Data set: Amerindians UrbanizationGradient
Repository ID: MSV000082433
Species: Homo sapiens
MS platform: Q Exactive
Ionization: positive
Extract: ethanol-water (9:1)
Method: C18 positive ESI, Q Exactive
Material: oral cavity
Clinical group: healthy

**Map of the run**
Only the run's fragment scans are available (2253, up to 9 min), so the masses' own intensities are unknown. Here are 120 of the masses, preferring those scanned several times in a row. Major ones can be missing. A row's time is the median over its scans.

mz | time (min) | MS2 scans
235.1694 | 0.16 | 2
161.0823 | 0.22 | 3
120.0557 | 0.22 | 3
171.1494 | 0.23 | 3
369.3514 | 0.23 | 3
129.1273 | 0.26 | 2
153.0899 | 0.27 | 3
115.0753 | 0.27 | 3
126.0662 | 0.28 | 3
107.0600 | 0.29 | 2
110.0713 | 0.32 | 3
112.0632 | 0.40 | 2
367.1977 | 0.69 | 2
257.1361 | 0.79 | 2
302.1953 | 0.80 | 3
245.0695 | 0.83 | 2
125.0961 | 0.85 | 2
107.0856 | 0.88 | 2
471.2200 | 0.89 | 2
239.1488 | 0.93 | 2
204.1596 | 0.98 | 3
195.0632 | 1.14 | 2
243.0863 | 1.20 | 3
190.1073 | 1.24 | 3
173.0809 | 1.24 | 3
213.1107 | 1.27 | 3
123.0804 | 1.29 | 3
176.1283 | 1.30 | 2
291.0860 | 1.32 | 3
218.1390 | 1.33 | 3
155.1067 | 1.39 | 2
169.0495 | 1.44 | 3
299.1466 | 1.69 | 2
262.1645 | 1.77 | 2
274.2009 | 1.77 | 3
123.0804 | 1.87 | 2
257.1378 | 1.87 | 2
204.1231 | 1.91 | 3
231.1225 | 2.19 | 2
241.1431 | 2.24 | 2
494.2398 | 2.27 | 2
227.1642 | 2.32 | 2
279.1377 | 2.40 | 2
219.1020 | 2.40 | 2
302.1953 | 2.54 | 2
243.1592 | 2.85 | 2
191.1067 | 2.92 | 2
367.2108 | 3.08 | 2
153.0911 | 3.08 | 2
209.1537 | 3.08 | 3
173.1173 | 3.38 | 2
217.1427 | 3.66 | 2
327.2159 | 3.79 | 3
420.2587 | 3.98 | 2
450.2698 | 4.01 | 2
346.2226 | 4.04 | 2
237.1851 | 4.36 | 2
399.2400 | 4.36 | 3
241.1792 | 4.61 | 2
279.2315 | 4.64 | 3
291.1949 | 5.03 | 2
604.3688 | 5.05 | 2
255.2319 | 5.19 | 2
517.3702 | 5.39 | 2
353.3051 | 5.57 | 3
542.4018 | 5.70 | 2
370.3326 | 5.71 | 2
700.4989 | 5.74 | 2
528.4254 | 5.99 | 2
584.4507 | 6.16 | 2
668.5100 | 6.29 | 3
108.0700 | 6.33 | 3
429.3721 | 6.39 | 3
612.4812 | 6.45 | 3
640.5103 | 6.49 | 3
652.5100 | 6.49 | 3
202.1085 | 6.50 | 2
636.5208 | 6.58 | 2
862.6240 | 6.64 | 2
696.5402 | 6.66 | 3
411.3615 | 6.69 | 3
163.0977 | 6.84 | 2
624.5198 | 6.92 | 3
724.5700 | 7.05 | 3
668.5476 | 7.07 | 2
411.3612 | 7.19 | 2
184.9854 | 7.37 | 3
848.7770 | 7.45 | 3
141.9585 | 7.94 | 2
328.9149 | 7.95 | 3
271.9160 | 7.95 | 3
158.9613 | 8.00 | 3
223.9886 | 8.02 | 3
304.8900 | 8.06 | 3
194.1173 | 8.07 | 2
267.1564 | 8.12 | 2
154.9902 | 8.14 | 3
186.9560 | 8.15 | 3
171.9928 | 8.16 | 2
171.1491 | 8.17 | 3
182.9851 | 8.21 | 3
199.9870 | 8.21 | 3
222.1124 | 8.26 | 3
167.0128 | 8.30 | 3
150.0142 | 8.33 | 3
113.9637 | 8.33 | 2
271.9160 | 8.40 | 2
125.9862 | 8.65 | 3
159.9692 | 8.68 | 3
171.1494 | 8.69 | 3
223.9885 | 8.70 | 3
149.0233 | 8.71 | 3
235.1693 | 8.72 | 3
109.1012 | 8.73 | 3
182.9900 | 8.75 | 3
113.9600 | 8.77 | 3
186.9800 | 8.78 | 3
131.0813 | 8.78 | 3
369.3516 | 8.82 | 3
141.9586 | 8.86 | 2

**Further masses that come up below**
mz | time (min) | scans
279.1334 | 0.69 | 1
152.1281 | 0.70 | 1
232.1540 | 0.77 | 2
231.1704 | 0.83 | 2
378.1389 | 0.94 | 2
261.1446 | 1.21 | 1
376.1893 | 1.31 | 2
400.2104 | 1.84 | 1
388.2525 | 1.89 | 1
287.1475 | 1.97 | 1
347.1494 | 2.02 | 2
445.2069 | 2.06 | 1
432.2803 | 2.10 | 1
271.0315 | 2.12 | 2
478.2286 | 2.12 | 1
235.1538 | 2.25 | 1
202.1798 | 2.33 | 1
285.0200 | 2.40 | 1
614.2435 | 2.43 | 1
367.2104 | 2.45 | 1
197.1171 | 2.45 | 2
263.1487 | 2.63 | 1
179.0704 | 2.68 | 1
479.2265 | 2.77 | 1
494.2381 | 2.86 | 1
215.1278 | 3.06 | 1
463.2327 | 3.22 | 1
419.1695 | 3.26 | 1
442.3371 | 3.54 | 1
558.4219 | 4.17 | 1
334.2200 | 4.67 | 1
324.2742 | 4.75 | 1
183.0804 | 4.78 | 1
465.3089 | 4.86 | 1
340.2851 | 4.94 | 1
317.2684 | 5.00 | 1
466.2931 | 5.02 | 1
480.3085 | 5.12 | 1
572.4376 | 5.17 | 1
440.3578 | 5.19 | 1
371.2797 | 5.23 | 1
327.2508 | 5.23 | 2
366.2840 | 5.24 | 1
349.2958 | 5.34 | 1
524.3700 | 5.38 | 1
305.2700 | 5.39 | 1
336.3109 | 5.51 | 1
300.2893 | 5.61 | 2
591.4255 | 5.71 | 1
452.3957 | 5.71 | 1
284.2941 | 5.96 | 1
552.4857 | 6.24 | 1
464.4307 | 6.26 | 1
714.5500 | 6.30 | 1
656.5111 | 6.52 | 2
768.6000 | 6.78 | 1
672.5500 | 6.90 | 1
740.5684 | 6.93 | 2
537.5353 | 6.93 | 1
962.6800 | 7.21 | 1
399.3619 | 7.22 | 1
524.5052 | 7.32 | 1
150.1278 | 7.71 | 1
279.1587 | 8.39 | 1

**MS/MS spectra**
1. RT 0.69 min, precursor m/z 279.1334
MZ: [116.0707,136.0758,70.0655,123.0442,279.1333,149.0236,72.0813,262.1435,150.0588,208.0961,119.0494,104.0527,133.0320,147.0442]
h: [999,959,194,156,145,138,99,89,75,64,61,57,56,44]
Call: Tentative: tyrosyl-proline (C14H18N2O4, [M+H]+), NC(Cc1ccc(O)cc1)C(=O)N1CCCC1C(=O)O, or a close isomer.

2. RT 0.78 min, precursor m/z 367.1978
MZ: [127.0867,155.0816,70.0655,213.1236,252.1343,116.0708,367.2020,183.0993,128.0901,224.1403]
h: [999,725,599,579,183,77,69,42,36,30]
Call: [M+H]+ of C17H26N4O5; a weak lead is NCC(=O)N1CCCC1C(=O)N1CCCC1C(=O)N1CCCC1C(=O)O or something close to it. Likely class: Polypeptides.

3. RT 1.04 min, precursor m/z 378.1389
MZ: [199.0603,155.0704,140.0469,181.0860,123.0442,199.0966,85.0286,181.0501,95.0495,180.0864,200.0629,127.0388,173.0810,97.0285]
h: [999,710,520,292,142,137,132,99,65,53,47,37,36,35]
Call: Glucosyringic acid, COc1cc(C(=O)O)cc(OC)c1OC1OC(CO)C(O)C(O)C1O or a close isomer (C15H20O10, [M+NH4]+). Likely class: Tannins.
Ranked candidates for C15H20O10 [M+NH4]+: Glucosyringic acid, COc1cc(C(=O)O)cc(OC)c1OC1OC(CO)C(O)C(O)C1O 35%; Benzoic acid + 1O, 2MeO, O-Hex, COc1cc(C(=O)OC2OC(CO)C(O)C(O)C2O)cc(OC)c1O 18%; something else 47%

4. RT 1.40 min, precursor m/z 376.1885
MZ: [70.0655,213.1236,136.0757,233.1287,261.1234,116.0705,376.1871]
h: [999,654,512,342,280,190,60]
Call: Likely Tyr-Pro-Pro, NC(Cc1ccc(O)cc1)C(=O)N1CCCC1C(=O)N1CCCC1C(=O)O or a close isomer (C19H25N3O5, [M+H]+). Likely class: Polypeptides.

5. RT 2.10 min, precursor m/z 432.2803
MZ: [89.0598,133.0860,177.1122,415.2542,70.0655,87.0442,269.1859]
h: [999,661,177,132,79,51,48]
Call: [M+NH4]+ of C18H38O10, probably Nonaethylene glycol, OCCOCCOCCOCCOCCOCCOCCOCCOCCO.
Ranked candidates for C18H38O10 [M+NH4]+: Nonaethylene glycol, OCCOCCOCCOCCOCCOCCOCCOCCOCCO 88%; something else 12%

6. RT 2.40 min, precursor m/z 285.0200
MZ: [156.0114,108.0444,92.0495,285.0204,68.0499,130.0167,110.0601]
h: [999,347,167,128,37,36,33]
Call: Level 2: Sulfachloropyridazine | C10H9ClN4O2S | [M+H]+ | Nc1ccc(S(=O)(=O)Nc2ccc(Cl)nn2)cc1 Ambiguous: Sulfaclozine (Nc1ccc(S(=O)(=O)Nc2cncc(Cl)n2)cc1) fits too.

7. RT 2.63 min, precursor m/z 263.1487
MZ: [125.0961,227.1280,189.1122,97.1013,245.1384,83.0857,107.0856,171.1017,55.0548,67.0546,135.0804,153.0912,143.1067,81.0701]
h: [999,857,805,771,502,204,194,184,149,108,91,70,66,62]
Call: Probably MG 9:1;O2, C12H22O6, as [M+H]+.

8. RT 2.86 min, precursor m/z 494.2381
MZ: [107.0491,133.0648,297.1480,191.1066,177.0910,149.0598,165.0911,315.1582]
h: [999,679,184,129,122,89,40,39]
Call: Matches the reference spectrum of 1,7-bis(4-hydroxyphenyl)-5-[(2R,3R,4S,5S,6R)-3,4,5-trihydroxy-6-(hydroxymethyl)oxan-2-yl]oxyheptan-3-one. Formula C25H32O9, ion [M+NH4]+, structure OC1C(OC(CCc2ccc(O)cc2)CC(=O)CCc2ccc(O)cc2)OC(CO)C(O)C1O. A positional isomer or stereoisomer could give the same spectrum.

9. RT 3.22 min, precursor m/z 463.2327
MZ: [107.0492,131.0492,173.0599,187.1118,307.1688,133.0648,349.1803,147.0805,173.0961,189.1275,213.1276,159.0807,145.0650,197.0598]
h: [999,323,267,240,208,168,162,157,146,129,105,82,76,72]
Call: C25H34O8, seen as [M+H]+. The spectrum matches 2-[1,7-bis(4-hydroxyphenyl)heptan-3-yloxy]-6-(hydroxymethyl)oxane-3,4,5-triol, OCC1OC(OC(CCCCc2ccc(O)cc2)CCc2ccc(O)cc2)C(O)C(O)C1O (MSI level 2). No standard was run, so an isomer is possible. Compound class: Diarylheptanoids.

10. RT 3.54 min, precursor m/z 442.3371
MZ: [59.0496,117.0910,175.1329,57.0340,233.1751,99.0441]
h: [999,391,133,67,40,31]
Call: [M+NH4]+ of C21H44O8, probably PPG (7), CC(O)COC(C)COC(C)COC(C)COC(C)COC(C)COC(C)CO. Likely class: Organooxygen compounds.
Ranked candidates for C21H44O8 [M+NH4]+: PPG (7), CC(O)COC(C)COC(C)COC(C)COC(C)COC(C)COC(C)CO 71%; CC(O)COCC(C)OCC(C)OCC(C)OCC(C)OCC(C)OCC(C)O 5%; something else 24%

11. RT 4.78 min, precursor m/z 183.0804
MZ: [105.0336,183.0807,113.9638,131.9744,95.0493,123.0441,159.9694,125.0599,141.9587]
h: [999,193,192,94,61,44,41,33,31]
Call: Benzophenone, O=C(c1ccccc1)c1ccccc1; C13H10O, [M+H]+. No standard was run. Likely class: Benzene and substituted derivatives.
Ranked candidates for C13H10O [M+H]+: Benzophenone, O=C(c1ccccc1)c1ccccc1 95%; something else 5%

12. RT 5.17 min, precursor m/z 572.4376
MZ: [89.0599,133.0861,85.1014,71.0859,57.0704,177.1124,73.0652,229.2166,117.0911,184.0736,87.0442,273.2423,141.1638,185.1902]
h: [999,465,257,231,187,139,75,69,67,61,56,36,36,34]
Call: [M+NH4]+ of C28H58O10; a weak lead is CCCCCCCCCCOCCOCCOCCOCCOCCOCCOCCOCCOCCO or something close to it. Likely class: Organooxygen compounds.

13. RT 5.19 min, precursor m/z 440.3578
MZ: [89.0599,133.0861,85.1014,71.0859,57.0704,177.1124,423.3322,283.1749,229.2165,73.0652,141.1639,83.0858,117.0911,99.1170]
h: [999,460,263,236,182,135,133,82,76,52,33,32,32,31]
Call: [M+NH4]+ of C22H46O7; a weak lead is CCCCCCCCCCOCCOCCOCCOCCOCCOCCO or something close to it. Likely class: Organooxygen compounds.

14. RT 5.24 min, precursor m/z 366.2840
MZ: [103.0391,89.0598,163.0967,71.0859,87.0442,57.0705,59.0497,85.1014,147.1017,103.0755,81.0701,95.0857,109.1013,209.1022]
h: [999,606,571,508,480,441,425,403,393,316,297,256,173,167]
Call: [M+NH4]+ of C18H36O6; a weak lead is 2-[2-[2-(2-decoxyethoxy)ethoxy]ethoxy]acetic acid, CCCCCCCCCCOCCOCCOCCOCC(=O)O or something close to it.
Ranked candidates for C18H36O6 [M+NH4]+: 2-[2-[2-(2-decoxyethoxy)ethoxy]ethoxy]acetic acid, CCCCCCCCCCOCCOCCOCCOCC(=O)O 38%; something else 62%

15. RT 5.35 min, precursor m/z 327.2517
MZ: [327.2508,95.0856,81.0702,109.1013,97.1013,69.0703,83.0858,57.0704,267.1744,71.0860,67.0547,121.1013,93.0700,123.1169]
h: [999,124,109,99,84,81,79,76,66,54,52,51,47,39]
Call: [M+H]+ of C19H34O4. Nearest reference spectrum Neodihydroprotolichesterinic acid, CC1C(=O)OC(CCCCCCCCCC(C)(C)C)C1C(=O)O; the fit is partial, so an isomer is as likely. Could also be Nephromopsic acid (CCCCCCCCCCCCCC1OC(=O)C(C)C1C(=O)O).

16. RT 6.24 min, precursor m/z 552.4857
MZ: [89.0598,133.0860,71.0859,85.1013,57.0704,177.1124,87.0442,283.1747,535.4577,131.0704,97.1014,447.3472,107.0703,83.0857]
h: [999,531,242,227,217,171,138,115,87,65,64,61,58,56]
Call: [M+NH4]+ of C30H62O7; a weak lead is CCCCCCCCCCCCCCCCCCOCCOCCOCCOCCOCCOCCO or something close to it. Likely class: Organooxygen compounds.

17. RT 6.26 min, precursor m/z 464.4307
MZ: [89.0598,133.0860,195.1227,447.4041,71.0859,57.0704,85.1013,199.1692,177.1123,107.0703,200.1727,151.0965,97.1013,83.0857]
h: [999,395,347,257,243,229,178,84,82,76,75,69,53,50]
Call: [M+NH4]+ of C26H54O5; a weak lead is 2-[2-[2-(2-octadecoxyethoxy)ethoxy]ethoxy]ethanol, CCCCCCCCCCCCCCCCCCOCCOCCOCCOCCO or something close to it. Likely class: Organooxygen compounds.

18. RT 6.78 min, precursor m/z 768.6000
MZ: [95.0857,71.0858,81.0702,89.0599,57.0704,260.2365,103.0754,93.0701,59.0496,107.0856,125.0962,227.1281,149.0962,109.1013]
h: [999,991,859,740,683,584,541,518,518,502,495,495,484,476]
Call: Tentatively the lipid HexCer 38:3;O3 (C44H81NO9, [M+H]+). A better scan would help confirm this.

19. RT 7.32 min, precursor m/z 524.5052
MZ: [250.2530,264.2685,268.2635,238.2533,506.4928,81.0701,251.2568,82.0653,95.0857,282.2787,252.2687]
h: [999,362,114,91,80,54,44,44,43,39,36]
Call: Lipid: Cer 33:1;O2 (C33H65NO3, [M+H]+). Only the total of carbons and double bonds is known.

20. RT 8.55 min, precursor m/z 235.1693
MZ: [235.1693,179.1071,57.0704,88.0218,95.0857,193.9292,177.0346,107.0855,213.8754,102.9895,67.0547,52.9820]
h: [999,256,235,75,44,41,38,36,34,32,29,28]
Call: Likely 3,5-Ditert-butyl-4-hydroxybenzaldehyde, CC(C)(C)c1cc(C=O)cc(C(C)(C)C)c1O or a close isomer (C15H22O2, [M+H]+).
Ranked candidates for C15H22O2 [M+H]+: 3,5-Ditert-butyl-4-hydroxybenzaldehyde, CC(C)(C)c1cc(C=O)cc(C(C)(C)C)c1O 39%; 3,5-Di-tert-butylsalicylaldehyde, CC(C)(C)c1cc(C=O)c(O)c(C(C)(C)C)c1 9%; something else 52%

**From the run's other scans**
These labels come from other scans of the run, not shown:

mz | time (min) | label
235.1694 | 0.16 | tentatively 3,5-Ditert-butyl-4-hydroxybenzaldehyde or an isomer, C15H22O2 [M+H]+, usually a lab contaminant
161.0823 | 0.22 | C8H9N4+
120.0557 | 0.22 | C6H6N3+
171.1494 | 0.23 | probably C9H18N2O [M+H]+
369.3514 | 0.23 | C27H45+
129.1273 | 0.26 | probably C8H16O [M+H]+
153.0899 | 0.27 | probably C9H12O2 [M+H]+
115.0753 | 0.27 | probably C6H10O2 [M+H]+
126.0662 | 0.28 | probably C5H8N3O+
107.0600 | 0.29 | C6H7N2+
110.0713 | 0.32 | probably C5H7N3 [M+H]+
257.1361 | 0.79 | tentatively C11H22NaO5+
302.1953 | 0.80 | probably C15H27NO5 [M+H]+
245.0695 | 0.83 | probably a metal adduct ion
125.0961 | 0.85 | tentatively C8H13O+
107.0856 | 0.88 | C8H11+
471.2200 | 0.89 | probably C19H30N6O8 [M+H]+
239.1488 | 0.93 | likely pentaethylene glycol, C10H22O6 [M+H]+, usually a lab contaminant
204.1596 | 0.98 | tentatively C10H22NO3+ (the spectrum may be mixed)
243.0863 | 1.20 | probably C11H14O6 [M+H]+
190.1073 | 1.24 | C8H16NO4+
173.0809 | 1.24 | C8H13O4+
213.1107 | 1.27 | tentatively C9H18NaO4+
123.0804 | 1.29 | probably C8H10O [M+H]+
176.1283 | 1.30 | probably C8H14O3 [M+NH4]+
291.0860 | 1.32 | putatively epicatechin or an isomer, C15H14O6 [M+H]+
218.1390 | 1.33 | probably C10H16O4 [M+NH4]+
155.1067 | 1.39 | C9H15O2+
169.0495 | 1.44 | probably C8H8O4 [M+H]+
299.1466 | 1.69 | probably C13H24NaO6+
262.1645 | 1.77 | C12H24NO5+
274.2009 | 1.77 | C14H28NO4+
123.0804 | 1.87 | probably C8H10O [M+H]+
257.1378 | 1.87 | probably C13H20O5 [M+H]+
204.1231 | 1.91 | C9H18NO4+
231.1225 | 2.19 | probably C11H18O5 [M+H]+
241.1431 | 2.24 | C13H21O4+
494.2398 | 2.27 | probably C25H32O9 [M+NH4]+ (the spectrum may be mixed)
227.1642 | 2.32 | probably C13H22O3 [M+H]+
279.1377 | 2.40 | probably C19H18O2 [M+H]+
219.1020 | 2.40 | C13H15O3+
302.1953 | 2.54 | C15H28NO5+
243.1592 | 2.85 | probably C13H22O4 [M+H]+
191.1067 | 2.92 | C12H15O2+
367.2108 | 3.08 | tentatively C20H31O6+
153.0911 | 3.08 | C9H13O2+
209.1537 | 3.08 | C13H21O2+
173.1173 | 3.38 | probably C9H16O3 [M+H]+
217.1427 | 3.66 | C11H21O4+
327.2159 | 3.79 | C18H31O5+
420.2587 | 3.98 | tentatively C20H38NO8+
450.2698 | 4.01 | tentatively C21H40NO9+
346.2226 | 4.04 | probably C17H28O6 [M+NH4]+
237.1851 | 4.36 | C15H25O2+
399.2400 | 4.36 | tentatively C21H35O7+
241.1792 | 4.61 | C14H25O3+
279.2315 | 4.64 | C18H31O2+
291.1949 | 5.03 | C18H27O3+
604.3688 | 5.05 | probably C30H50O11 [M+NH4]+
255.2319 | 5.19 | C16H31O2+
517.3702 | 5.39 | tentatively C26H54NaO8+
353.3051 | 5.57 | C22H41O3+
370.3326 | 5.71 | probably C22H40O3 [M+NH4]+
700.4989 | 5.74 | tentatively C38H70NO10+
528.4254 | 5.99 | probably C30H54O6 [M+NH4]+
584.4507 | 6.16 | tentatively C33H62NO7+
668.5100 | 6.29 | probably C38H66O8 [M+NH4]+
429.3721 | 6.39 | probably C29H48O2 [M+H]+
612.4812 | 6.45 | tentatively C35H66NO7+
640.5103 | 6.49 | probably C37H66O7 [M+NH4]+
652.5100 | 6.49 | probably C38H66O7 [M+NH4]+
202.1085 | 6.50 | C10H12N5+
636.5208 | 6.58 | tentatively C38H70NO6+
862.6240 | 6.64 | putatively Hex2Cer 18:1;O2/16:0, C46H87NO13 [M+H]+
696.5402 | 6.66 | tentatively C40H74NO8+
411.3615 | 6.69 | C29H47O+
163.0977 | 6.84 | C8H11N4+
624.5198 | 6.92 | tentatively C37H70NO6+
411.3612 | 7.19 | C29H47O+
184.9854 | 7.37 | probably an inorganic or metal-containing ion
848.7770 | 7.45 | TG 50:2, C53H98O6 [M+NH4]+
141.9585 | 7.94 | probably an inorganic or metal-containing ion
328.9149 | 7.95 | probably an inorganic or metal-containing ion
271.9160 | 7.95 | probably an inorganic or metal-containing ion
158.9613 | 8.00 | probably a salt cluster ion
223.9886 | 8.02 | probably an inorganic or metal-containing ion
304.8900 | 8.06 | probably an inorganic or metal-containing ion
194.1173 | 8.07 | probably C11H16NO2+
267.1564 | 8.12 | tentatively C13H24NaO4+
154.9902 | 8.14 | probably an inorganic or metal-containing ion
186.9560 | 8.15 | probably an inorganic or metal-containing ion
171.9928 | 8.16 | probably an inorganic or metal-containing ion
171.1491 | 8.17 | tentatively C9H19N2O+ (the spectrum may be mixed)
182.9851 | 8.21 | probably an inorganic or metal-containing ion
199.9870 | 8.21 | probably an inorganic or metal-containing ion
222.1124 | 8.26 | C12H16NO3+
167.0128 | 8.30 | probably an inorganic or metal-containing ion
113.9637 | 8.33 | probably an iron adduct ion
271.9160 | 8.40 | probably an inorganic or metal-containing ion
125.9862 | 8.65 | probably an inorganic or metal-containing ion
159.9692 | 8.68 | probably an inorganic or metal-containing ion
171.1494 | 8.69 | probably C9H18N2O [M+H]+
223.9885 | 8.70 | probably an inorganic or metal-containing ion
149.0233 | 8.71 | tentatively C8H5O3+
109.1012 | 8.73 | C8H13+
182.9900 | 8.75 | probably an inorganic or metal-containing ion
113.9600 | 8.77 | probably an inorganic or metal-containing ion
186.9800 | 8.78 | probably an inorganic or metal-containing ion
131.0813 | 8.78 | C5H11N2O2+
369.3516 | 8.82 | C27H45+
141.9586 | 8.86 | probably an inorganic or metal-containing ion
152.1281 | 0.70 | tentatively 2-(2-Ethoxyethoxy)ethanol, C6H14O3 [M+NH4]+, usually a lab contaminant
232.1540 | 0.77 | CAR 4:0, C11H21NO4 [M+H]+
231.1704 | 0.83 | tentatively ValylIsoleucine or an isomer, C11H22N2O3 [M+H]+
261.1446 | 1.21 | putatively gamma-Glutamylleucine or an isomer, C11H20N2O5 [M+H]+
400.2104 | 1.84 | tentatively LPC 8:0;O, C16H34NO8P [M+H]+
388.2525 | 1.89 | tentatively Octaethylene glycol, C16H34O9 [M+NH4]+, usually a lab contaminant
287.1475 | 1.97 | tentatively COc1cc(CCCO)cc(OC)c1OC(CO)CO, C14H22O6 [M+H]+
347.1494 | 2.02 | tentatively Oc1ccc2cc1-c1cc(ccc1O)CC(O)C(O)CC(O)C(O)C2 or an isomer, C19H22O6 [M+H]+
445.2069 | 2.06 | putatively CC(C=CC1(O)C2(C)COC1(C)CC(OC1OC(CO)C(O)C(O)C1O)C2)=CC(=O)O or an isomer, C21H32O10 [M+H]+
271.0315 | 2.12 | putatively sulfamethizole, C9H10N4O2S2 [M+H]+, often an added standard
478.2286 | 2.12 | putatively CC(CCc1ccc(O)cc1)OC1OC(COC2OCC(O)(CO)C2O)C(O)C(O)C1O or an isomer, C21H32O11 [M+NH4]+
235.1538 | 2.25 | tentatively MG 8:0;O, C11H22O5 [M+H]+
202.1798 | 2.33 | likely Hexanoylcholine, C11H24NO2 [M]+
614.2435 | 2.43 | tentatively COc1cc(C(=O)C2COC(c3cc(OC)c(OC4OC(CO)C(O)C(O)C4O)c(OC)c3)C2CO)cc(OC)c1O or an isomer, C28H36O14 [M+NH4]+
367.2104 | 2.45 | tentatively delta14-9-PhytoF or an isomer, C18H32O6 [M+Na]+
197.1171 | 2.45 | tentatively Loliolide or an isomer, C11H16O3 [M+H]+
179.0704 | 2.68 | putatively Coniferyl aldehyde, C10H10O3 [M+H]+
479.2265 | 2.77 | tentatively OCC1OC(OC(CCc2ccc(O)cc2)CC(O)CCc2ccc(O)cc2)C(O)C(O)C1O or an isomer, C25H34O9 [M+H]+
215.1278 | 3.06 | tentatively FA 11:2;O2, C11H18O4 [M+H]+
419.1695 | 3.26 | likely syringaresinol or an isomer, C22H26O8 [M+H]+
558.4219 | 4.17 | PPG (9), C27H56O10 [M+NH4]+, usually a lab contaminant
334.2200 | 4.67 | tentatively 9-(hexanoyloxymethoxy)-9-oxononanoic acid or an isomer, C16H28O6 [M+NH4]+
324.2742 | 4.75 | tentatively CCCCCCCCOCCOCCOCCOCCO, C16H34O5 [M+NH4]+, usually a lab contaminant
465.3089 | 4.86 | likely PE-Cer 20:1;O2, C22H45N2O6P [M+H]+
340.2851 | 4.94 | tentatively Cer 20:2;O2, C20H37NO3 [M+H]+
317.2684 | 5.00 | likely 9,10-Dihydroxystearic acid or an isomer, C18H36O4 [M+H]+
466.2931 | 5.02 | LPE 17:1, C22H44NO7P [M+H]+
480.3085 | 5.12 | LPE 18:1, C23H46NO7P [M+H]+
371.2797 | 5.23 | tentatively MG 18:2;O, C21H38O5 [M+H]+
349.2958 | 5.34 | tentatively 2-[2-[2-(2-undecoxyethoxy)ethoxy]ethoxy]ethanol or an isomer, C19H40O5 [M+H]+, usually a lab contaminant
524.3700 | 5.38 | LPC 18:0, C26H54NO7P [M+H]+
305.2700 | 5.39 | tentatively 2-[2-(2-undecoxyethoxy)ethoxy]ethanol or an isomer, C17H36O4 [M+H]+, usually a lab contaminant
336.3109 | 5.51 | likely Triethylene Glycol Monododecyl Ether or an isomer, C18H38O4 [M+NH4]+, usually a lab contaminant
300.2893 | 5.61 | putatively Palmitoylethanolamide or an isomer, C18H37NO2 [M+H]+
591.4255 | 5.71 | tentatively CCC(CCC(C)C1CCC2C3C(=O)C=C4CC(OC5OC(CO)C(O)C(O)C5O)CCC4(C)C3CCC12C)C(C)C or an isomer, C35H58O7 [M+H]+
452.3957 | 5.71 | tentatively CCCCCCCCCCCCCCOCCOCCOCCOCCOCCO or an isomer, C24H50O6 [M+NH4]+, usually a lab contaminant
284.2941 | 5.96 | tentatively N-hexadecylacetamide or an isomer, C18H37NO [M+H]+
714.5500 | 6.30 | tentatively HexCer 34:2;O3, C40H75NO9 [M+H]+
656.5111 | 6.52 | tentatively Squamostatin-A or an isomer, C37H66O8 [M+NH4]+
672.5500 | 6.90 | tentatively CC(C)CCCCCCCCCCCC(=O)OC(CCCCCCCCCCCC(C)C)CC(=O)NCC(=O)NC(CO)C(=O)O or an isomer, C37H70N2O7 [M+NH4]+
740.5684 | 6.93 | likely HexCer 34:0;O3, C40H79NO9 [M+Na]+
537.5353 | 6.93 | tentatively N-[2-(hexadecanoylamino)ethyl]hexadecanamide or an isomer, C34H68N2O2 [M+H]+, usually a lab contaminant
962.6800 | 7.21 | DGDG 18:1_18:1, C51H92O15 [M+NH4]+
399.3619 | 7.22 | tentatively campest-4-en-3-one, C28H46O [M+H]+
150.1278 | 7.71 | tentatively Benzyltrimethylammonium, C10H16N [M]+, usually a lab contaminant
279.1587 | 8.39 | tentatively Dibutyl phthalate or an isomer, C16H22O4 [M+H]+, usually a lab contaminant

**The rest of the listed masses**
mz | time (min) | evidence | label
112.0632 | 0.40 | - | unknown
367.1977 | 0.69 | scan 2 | tentatively NCC(=O)N1CCCC1C(=O)N1CCCC1C(=O)N1CCCC1C(=O)O or an isomer, C17H26N4O5 [M+H]+
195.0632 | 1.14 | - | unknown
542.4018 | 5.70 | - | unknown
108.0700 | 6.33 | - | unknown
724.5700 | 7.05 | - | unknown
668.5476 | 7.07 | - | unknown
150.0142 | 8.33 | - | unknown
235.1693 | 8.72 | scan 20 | likely 3,5-Ditert-butyl-4-hydroxybenzaldehyde or an isomer, C15H22O2 [M+H]+, usually a lab contaminant
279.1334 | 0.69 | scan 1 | tentatively tyrosyl-proline or an isomer, C14H18N2O4 [M+H]+
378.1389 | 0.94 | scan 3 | Glucosyringic acid or an isomer, C15H20O10 [M+NH4]+
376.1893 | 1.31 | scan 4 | likely Tyr-Pro-Pro or an isomer, C19H25N3O5 [M+H]+
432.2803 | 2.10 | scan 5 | likely Nonaethylene glycol, C18H38O10 [M+NH4]+, usually a lab contaminant
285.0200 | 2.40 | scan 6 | putatively Sulfachloropyridazine or an isomer, C10H9ClN4O2S [M+H]+, often an added standard
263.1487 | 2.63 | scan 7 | likely MG 9:1;O2, C12H22O6 [M+H]+
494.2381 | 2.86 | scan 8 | putatively 1,7-bis(4-hydroxyphenyl)-5-[(2R,3R,4S,5S,6R)-3,4,5-trihydroxy-6-(hydroxymethyl)oxan-2-yl]oxyheptan-3-one or an isomer, C25H32O9 [M+NH4]+
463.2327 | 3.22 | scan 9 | putatively 2-[1,7-bis(4-hydroxyphenyl)heptan-3-yloxy]-6-(hydroxymethyl)oxane-3,4,5-triol or an isomer, C25H34O8 [M+H]+
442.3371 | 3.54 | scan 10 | likely PPG (7), C21H44O8 [M+NH4]+, usually a lab contaminant
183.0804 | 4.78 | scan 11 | Benzophenone, C13H10O [M+H]+, usually a lab contaminant
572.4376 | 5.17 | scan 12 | tentatively CCCCCCCCCCOCCOCCOCCOCCOCCOCCOCCOCCOCCO or an isomer, C28H58O10 [M+NH4]+, usually a lab contaminant
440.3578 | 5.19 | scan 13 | tentatively CCCCCCCCCCOCCOCCOCCOCCOCCOCCO or an isomer, C22H46O7 [M+NH4]+, usually a lab contaminant
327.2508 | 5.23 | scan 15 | tentatively Neodihydroprotolichesterinic acid or an isomer, C19H34O4 [M+H]+
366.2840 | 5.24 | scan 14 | tentatively 2-[2-[2-(2-decoxyethoxy)ethoxy]ethoxy]acetic acid or an isomer, C18H36O6 [M+NH4]+, usually a lab contaminant
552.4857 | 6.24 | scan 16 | tentatively CCCCCCCCCCCCCCCCCCOCCOCCOCCOCCOCCOCCO or an isomer, C30H62O7 [M+NH4]+, usually a lab contaminant
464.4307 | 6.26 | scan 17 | tentatively 2-[2-[2-(2-octadecoxyethoxy)ethoxy]ethoxy]ethanol or an isomer, C26H54O5 [M+NH4]+, usually a lab contaminant
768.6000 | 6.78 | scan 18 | tentatively HexCer 38:3;O3, C44H81NO9 [M+H]+
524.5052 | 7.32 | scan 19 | Cer 33:1;O2, C33H65NO3 [M+H]+

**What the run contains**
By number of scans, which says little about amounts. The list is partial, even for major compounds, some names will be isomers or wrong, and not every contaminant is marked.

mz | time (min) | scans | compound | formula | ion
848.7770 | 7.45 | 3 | TG 50:2 | C53H98O6 | [M+NH4]+
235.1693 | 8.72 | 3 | likely 3,5-Ditert-butyl-4-hydroxybenzaldehyde or an isomer, usually a lab contaminant | C15H22O2 | [M+H]+
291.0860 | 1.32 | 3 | putatively epicatechin or an isomer | C15H14O6 | [M+H]+
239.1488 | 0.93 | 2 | likely pentaethylene glycol, usually a lab contaminant | C10H22O6 | [M+H]+
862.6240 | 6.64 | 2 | putatively Hex2Cer 18:1;O2/16:0 | C46H87NO13 | [M+H]+
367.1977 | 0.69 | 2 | tentatively NCC(=O)N1CCCC1C(=O)N1CCCC1C(=O)N1CCCC1C(=O)O or an isomer | C17H26N4O5 | [M+H]+
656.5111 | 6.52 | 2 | tentatively Squamostatin-A or an isomer | C37H66O8 | [M+NH4]+
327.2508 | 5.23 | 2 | tentatively Neodihydroprotolichesterinic acid or an isomer | C19H34O4 | [M+H]+
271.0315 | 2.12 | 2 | putatively sulfamethizole, often an added standard | C9H10N4O2S2 | [M+H]+
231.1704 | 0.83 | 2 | tentatively ValylIsoleucine or an isomer | C11H22N2O3 | [M+H]+
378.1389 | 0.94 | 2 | Glucosyringic acid or an isomer | C15H20O10 | [M+NH4]+
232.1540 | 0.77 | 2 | CAR 4:0 | C11H21NO4 | [M+H]+
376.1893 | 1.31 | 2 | likely Tyr-Pro-Pro or an isomer | C19H25N3O5 | [M+H]+
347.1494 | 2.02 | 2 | tentatively Oc1ccc2cc1-c1cc(ccc1O)CC(O)C(O)CC(O)C(O)C2 or an isomer | C19H22O6 | [M+H]+
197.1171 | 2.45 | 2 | tentatively Loliolide or an isomer | C11H16O3 | [M+H]+
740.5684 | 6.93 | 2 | likely HexCer 34:0;O3 | C40H79NO9 | [M+Na]+
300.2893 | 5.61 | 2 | putatively Palmitoylethanolamide or an isomer | C18H37NO2 | [M+H]+
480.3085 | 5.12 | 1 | LPE 18:1 | C23H46NO7P | [M+H]+
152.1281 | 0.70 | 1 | tentatively 2-(2-Ethoxyethoxy)ethanol, usually a lab contaminant | C6H14O3 | [M+NH4]+
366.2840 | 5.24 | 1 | tentatively 2-[2-[2-(2-decoxyethoxy)ethoxy]ethoxy]acetic acid or an isomer, usually a lab contaminant | C18H36O6 | [M+NH4]+
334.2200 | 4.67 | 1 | tentatively 9-(hexanoyloxymethoxy)-9-oxononanoic acid or an isomer | C16H28O6 | [M+NH4]+
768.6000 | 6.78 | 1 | tentatively HexCer 38:3;O3 | C44H81NO9 | [M+H]+
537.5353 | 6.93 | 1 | tentatively N-[2-(hexadecanoylamino)ethyl]hexadecanamide or an isomer, usually a lab contaminant | C34H68N2O2 | [M+H]+
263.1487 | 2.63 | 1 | likely MG 9:1;O2 | C12H22O6 | [M+H]+
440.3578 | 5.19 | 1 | tentatively CCCCCCCCCCOCCOCCOCCOCCOCCOCCO or an isomer, usually a lab contaminant | C22H46O7 | [M+NH4]+
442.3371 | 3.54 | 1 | likely PPG (7), usually a lab contaminant | C21H44O8 | [M+NH4]+
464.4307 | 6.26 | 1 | tentatively 2-[2-[2-(2-octadecoxyethoxy)ethoxy]ethoxy]ethanol or an isomer, usually a lab contaminant | C26H54O5 | [M+NH4]+
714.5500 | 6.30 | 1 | tentatively HexCer 34:2;O3 | C40H75NO9 | [M+H]+
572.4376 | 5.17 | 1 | tentatively CCCCCCCCCCOCCOCCOCCOCCOCCOCCOCCOCCOCCO or an isomer, usually a lab contaminant | C28H58O10 | [M+NH4]+
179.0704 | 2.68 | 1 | putatively Coniferyl aldehyde | C10H10O3 | [M+H]+
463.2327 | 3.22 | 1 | putatively 2-[1,7-bis(4-hydroxyphenyl)heptan-3-yloxy]-6-(hydroxymethyl)oxane-3,4,5-triol or an isomer | C25H34O8 | [M+H]+
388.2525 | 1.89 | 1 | tentatively Octaethylene glycol, usually a lab contaminant | C16H34O9 | [M+NH4]+
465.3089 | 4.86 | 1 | likely PE-Cer 20:1;O2 | C22H45N2O6P | [M+H]+
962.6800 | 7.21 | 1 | DGDG 18:1_18:1 | C51H92O15 | [M+NH4]+
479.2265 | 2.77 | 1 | tentatively OCC1OC(OC(CCc2ccc(O)cc2)CC(O)CCc2ccc(O)cc2)C(O)C(O)C1O or an isomer | C25H34O9 | [M+H]+
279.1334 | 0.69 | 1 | tentatively tyrosyl-proline or an isomer | C14H18N2O4 | [M+H]+
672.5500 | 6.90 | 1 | tentatively CC(C)CCCCCCCCCCCC(=O)OC(CCCCCCCCCCCC(C)C)CC(=O)NCC(=O)NC(CO)C(=O)O or an isomer | C37H70N2O7 | [M+NH4]+
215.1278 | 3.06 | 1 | tentatively FA 11:2;O2 | C11H18O4 | [M+H]+
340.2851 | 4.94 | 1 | tentatively Cer 20:2;O2 | C20H37NO3 | [M+H]+
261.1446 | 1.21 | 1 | putatively gamma-Glutamylleucine or an isomer | C11H20N2O5 | [M+H]+
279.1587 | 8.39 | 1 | tentatively Dibutyl phthalate or an isomer, usually a lab contaminant | C16H22O4 | [M+H]+
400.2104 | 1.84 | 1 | tentatively LPC 8:0;O | C16H34NO8P | [M+H]+
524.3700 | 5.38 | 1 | LPC 18:0 | C26H54NO7P | [M+H]+
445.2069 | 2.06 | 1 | putatively CC(C=CC1(O)C2(C)COC1(C)CC(OC1OC(CO)C(O)C(O)C1O)C2)=CC(=O)O or an isomer | C21H32O10 | [M+H]+
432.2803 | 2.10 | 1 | likely Nonaethylene glycol, usually a lab contaminant | C18H38O10 | [M+NH4]+
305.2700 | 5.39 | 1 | tentatively 2-[2-(2-undecoxyethoxy)ethoxy]ethanol or an isomer, usually a lab contaminant | C17H36O4 | [M+H]+
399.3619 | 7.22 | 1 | tentatively campest-4-en-3-one | C28H46O | [M+H]+
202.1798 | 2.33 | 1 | likely Hexanoylcholine | C11H24NO2 | [M]+
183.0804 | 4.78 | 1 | Benzophenone, usually a lab contaminant | C13H10O | [M+H]+
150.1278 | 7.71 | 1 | tentatively Benzyltrimethylammonium, usually a lab contaminant | C10H16N | [M]+
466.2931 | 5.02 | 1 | LPE 17:1 | C22H44NO7P | [M+H]+
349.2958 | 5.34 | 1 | tentatively 2-[2-[2-(2-undecoxyethoxy)ethoxy]ethoxy]ethanol or an isomer, usually a lab contaminant | C19H40O5 | [M+H]+
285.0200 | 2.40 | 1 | putatively Sulfachloropyridazine or an isomer, often an added standard | C10H9ClN4O2S | [M+H]+
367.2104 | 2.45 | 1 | tentatively delta14-9-PhytoF or an isomer | C18H32O6 | [M+Na]+
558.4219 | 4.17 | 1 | PPG (9), usually a lab contaminant | C27H56O10 | [M+NH4]+
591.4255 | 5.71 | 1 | tentatively CCC(CCC(C)C1CCC2C3C(=O)C=C4CC(OC5OC(CO)C(O)C(O)C5O)CCC4(C)C3CCC12C)C(C)C or an isomer | C35H58O7 | [M+H]+
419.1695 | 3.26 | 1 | likely syringaresinol or an isomer | C22H26O8 | [M+H]+
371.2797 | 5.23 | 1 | tentatively MG 18:2;O | C21H38O5 | [M+H]+
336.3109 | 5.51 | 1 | likely Triethylene Glycol Monododecyl Ether or an isomer, usually a lab contaminant | C18H38O4 | [M+NH4]+
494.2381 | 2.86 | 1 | putatively 1,7-bis(4-hydroxyphenyl)-5-[(2R,3R,4S,5S,6R)-3,4,5-trihydroxy-6-(hydroxymethyl)oxan-2-yl]oxyheptan-3-one or an isomer | C25H32O9 | [M+NH4]+
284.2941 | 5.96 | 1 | tentatively N-hexadecylacetamide or an isomer | C18H37NO | [M+H]+
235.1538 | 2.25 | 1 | tentatively MG 8:0;O | C11H22O5 | [M+H]+
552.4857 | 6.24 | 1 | tentatively CCCCCCCCCCCCCCCCCCOCCOCCOCCOCCOCCOCCO or an isomer, usually a lab contaminant | C30H62O7 | [M+NH4]+
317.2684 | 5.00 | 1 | likely 9,10-Dihydroxystearic acid or an isomer | C18H36O4 | [M+H]+
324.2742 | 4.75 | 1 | tentatively CCCCCCCCOCCOCCOCCOCCO, usually a lab contaminant | C16H34O5 | [M+NH4]+
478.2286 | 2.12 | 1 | putatively CC(CCc1ccc(O)cc1)OC1OC(COC2OCC(O)(CO)C2O)C(O)C(O)C1O or an isomer | C21H32O11 | [M+NH4]+
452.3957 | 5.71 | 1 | tentatively CCCCCCCCCCCCCCOCCOCCOCCOCCOCCO or an isomer, usually a lab contaminant | C24H50O6 | [M+NH4]+
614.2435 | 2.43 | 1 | tentatively COc1cc(C(=O)C2COC(c3cc(OC)c(OC4OC(CO)C(O)C(O)C4O)c(OC)c3)C2CO)cc(OC)c1O or an isomer | C28H36O14 | [M+NH4]+
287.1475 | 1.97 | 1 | tentatively COc1cc(CCCO)cc(OC)c1OC(CO)CO | C14H22O6 | [M+H]+
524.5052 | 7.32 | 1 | Cer 33:1;O2 | C33H65NO3 | [M+H]+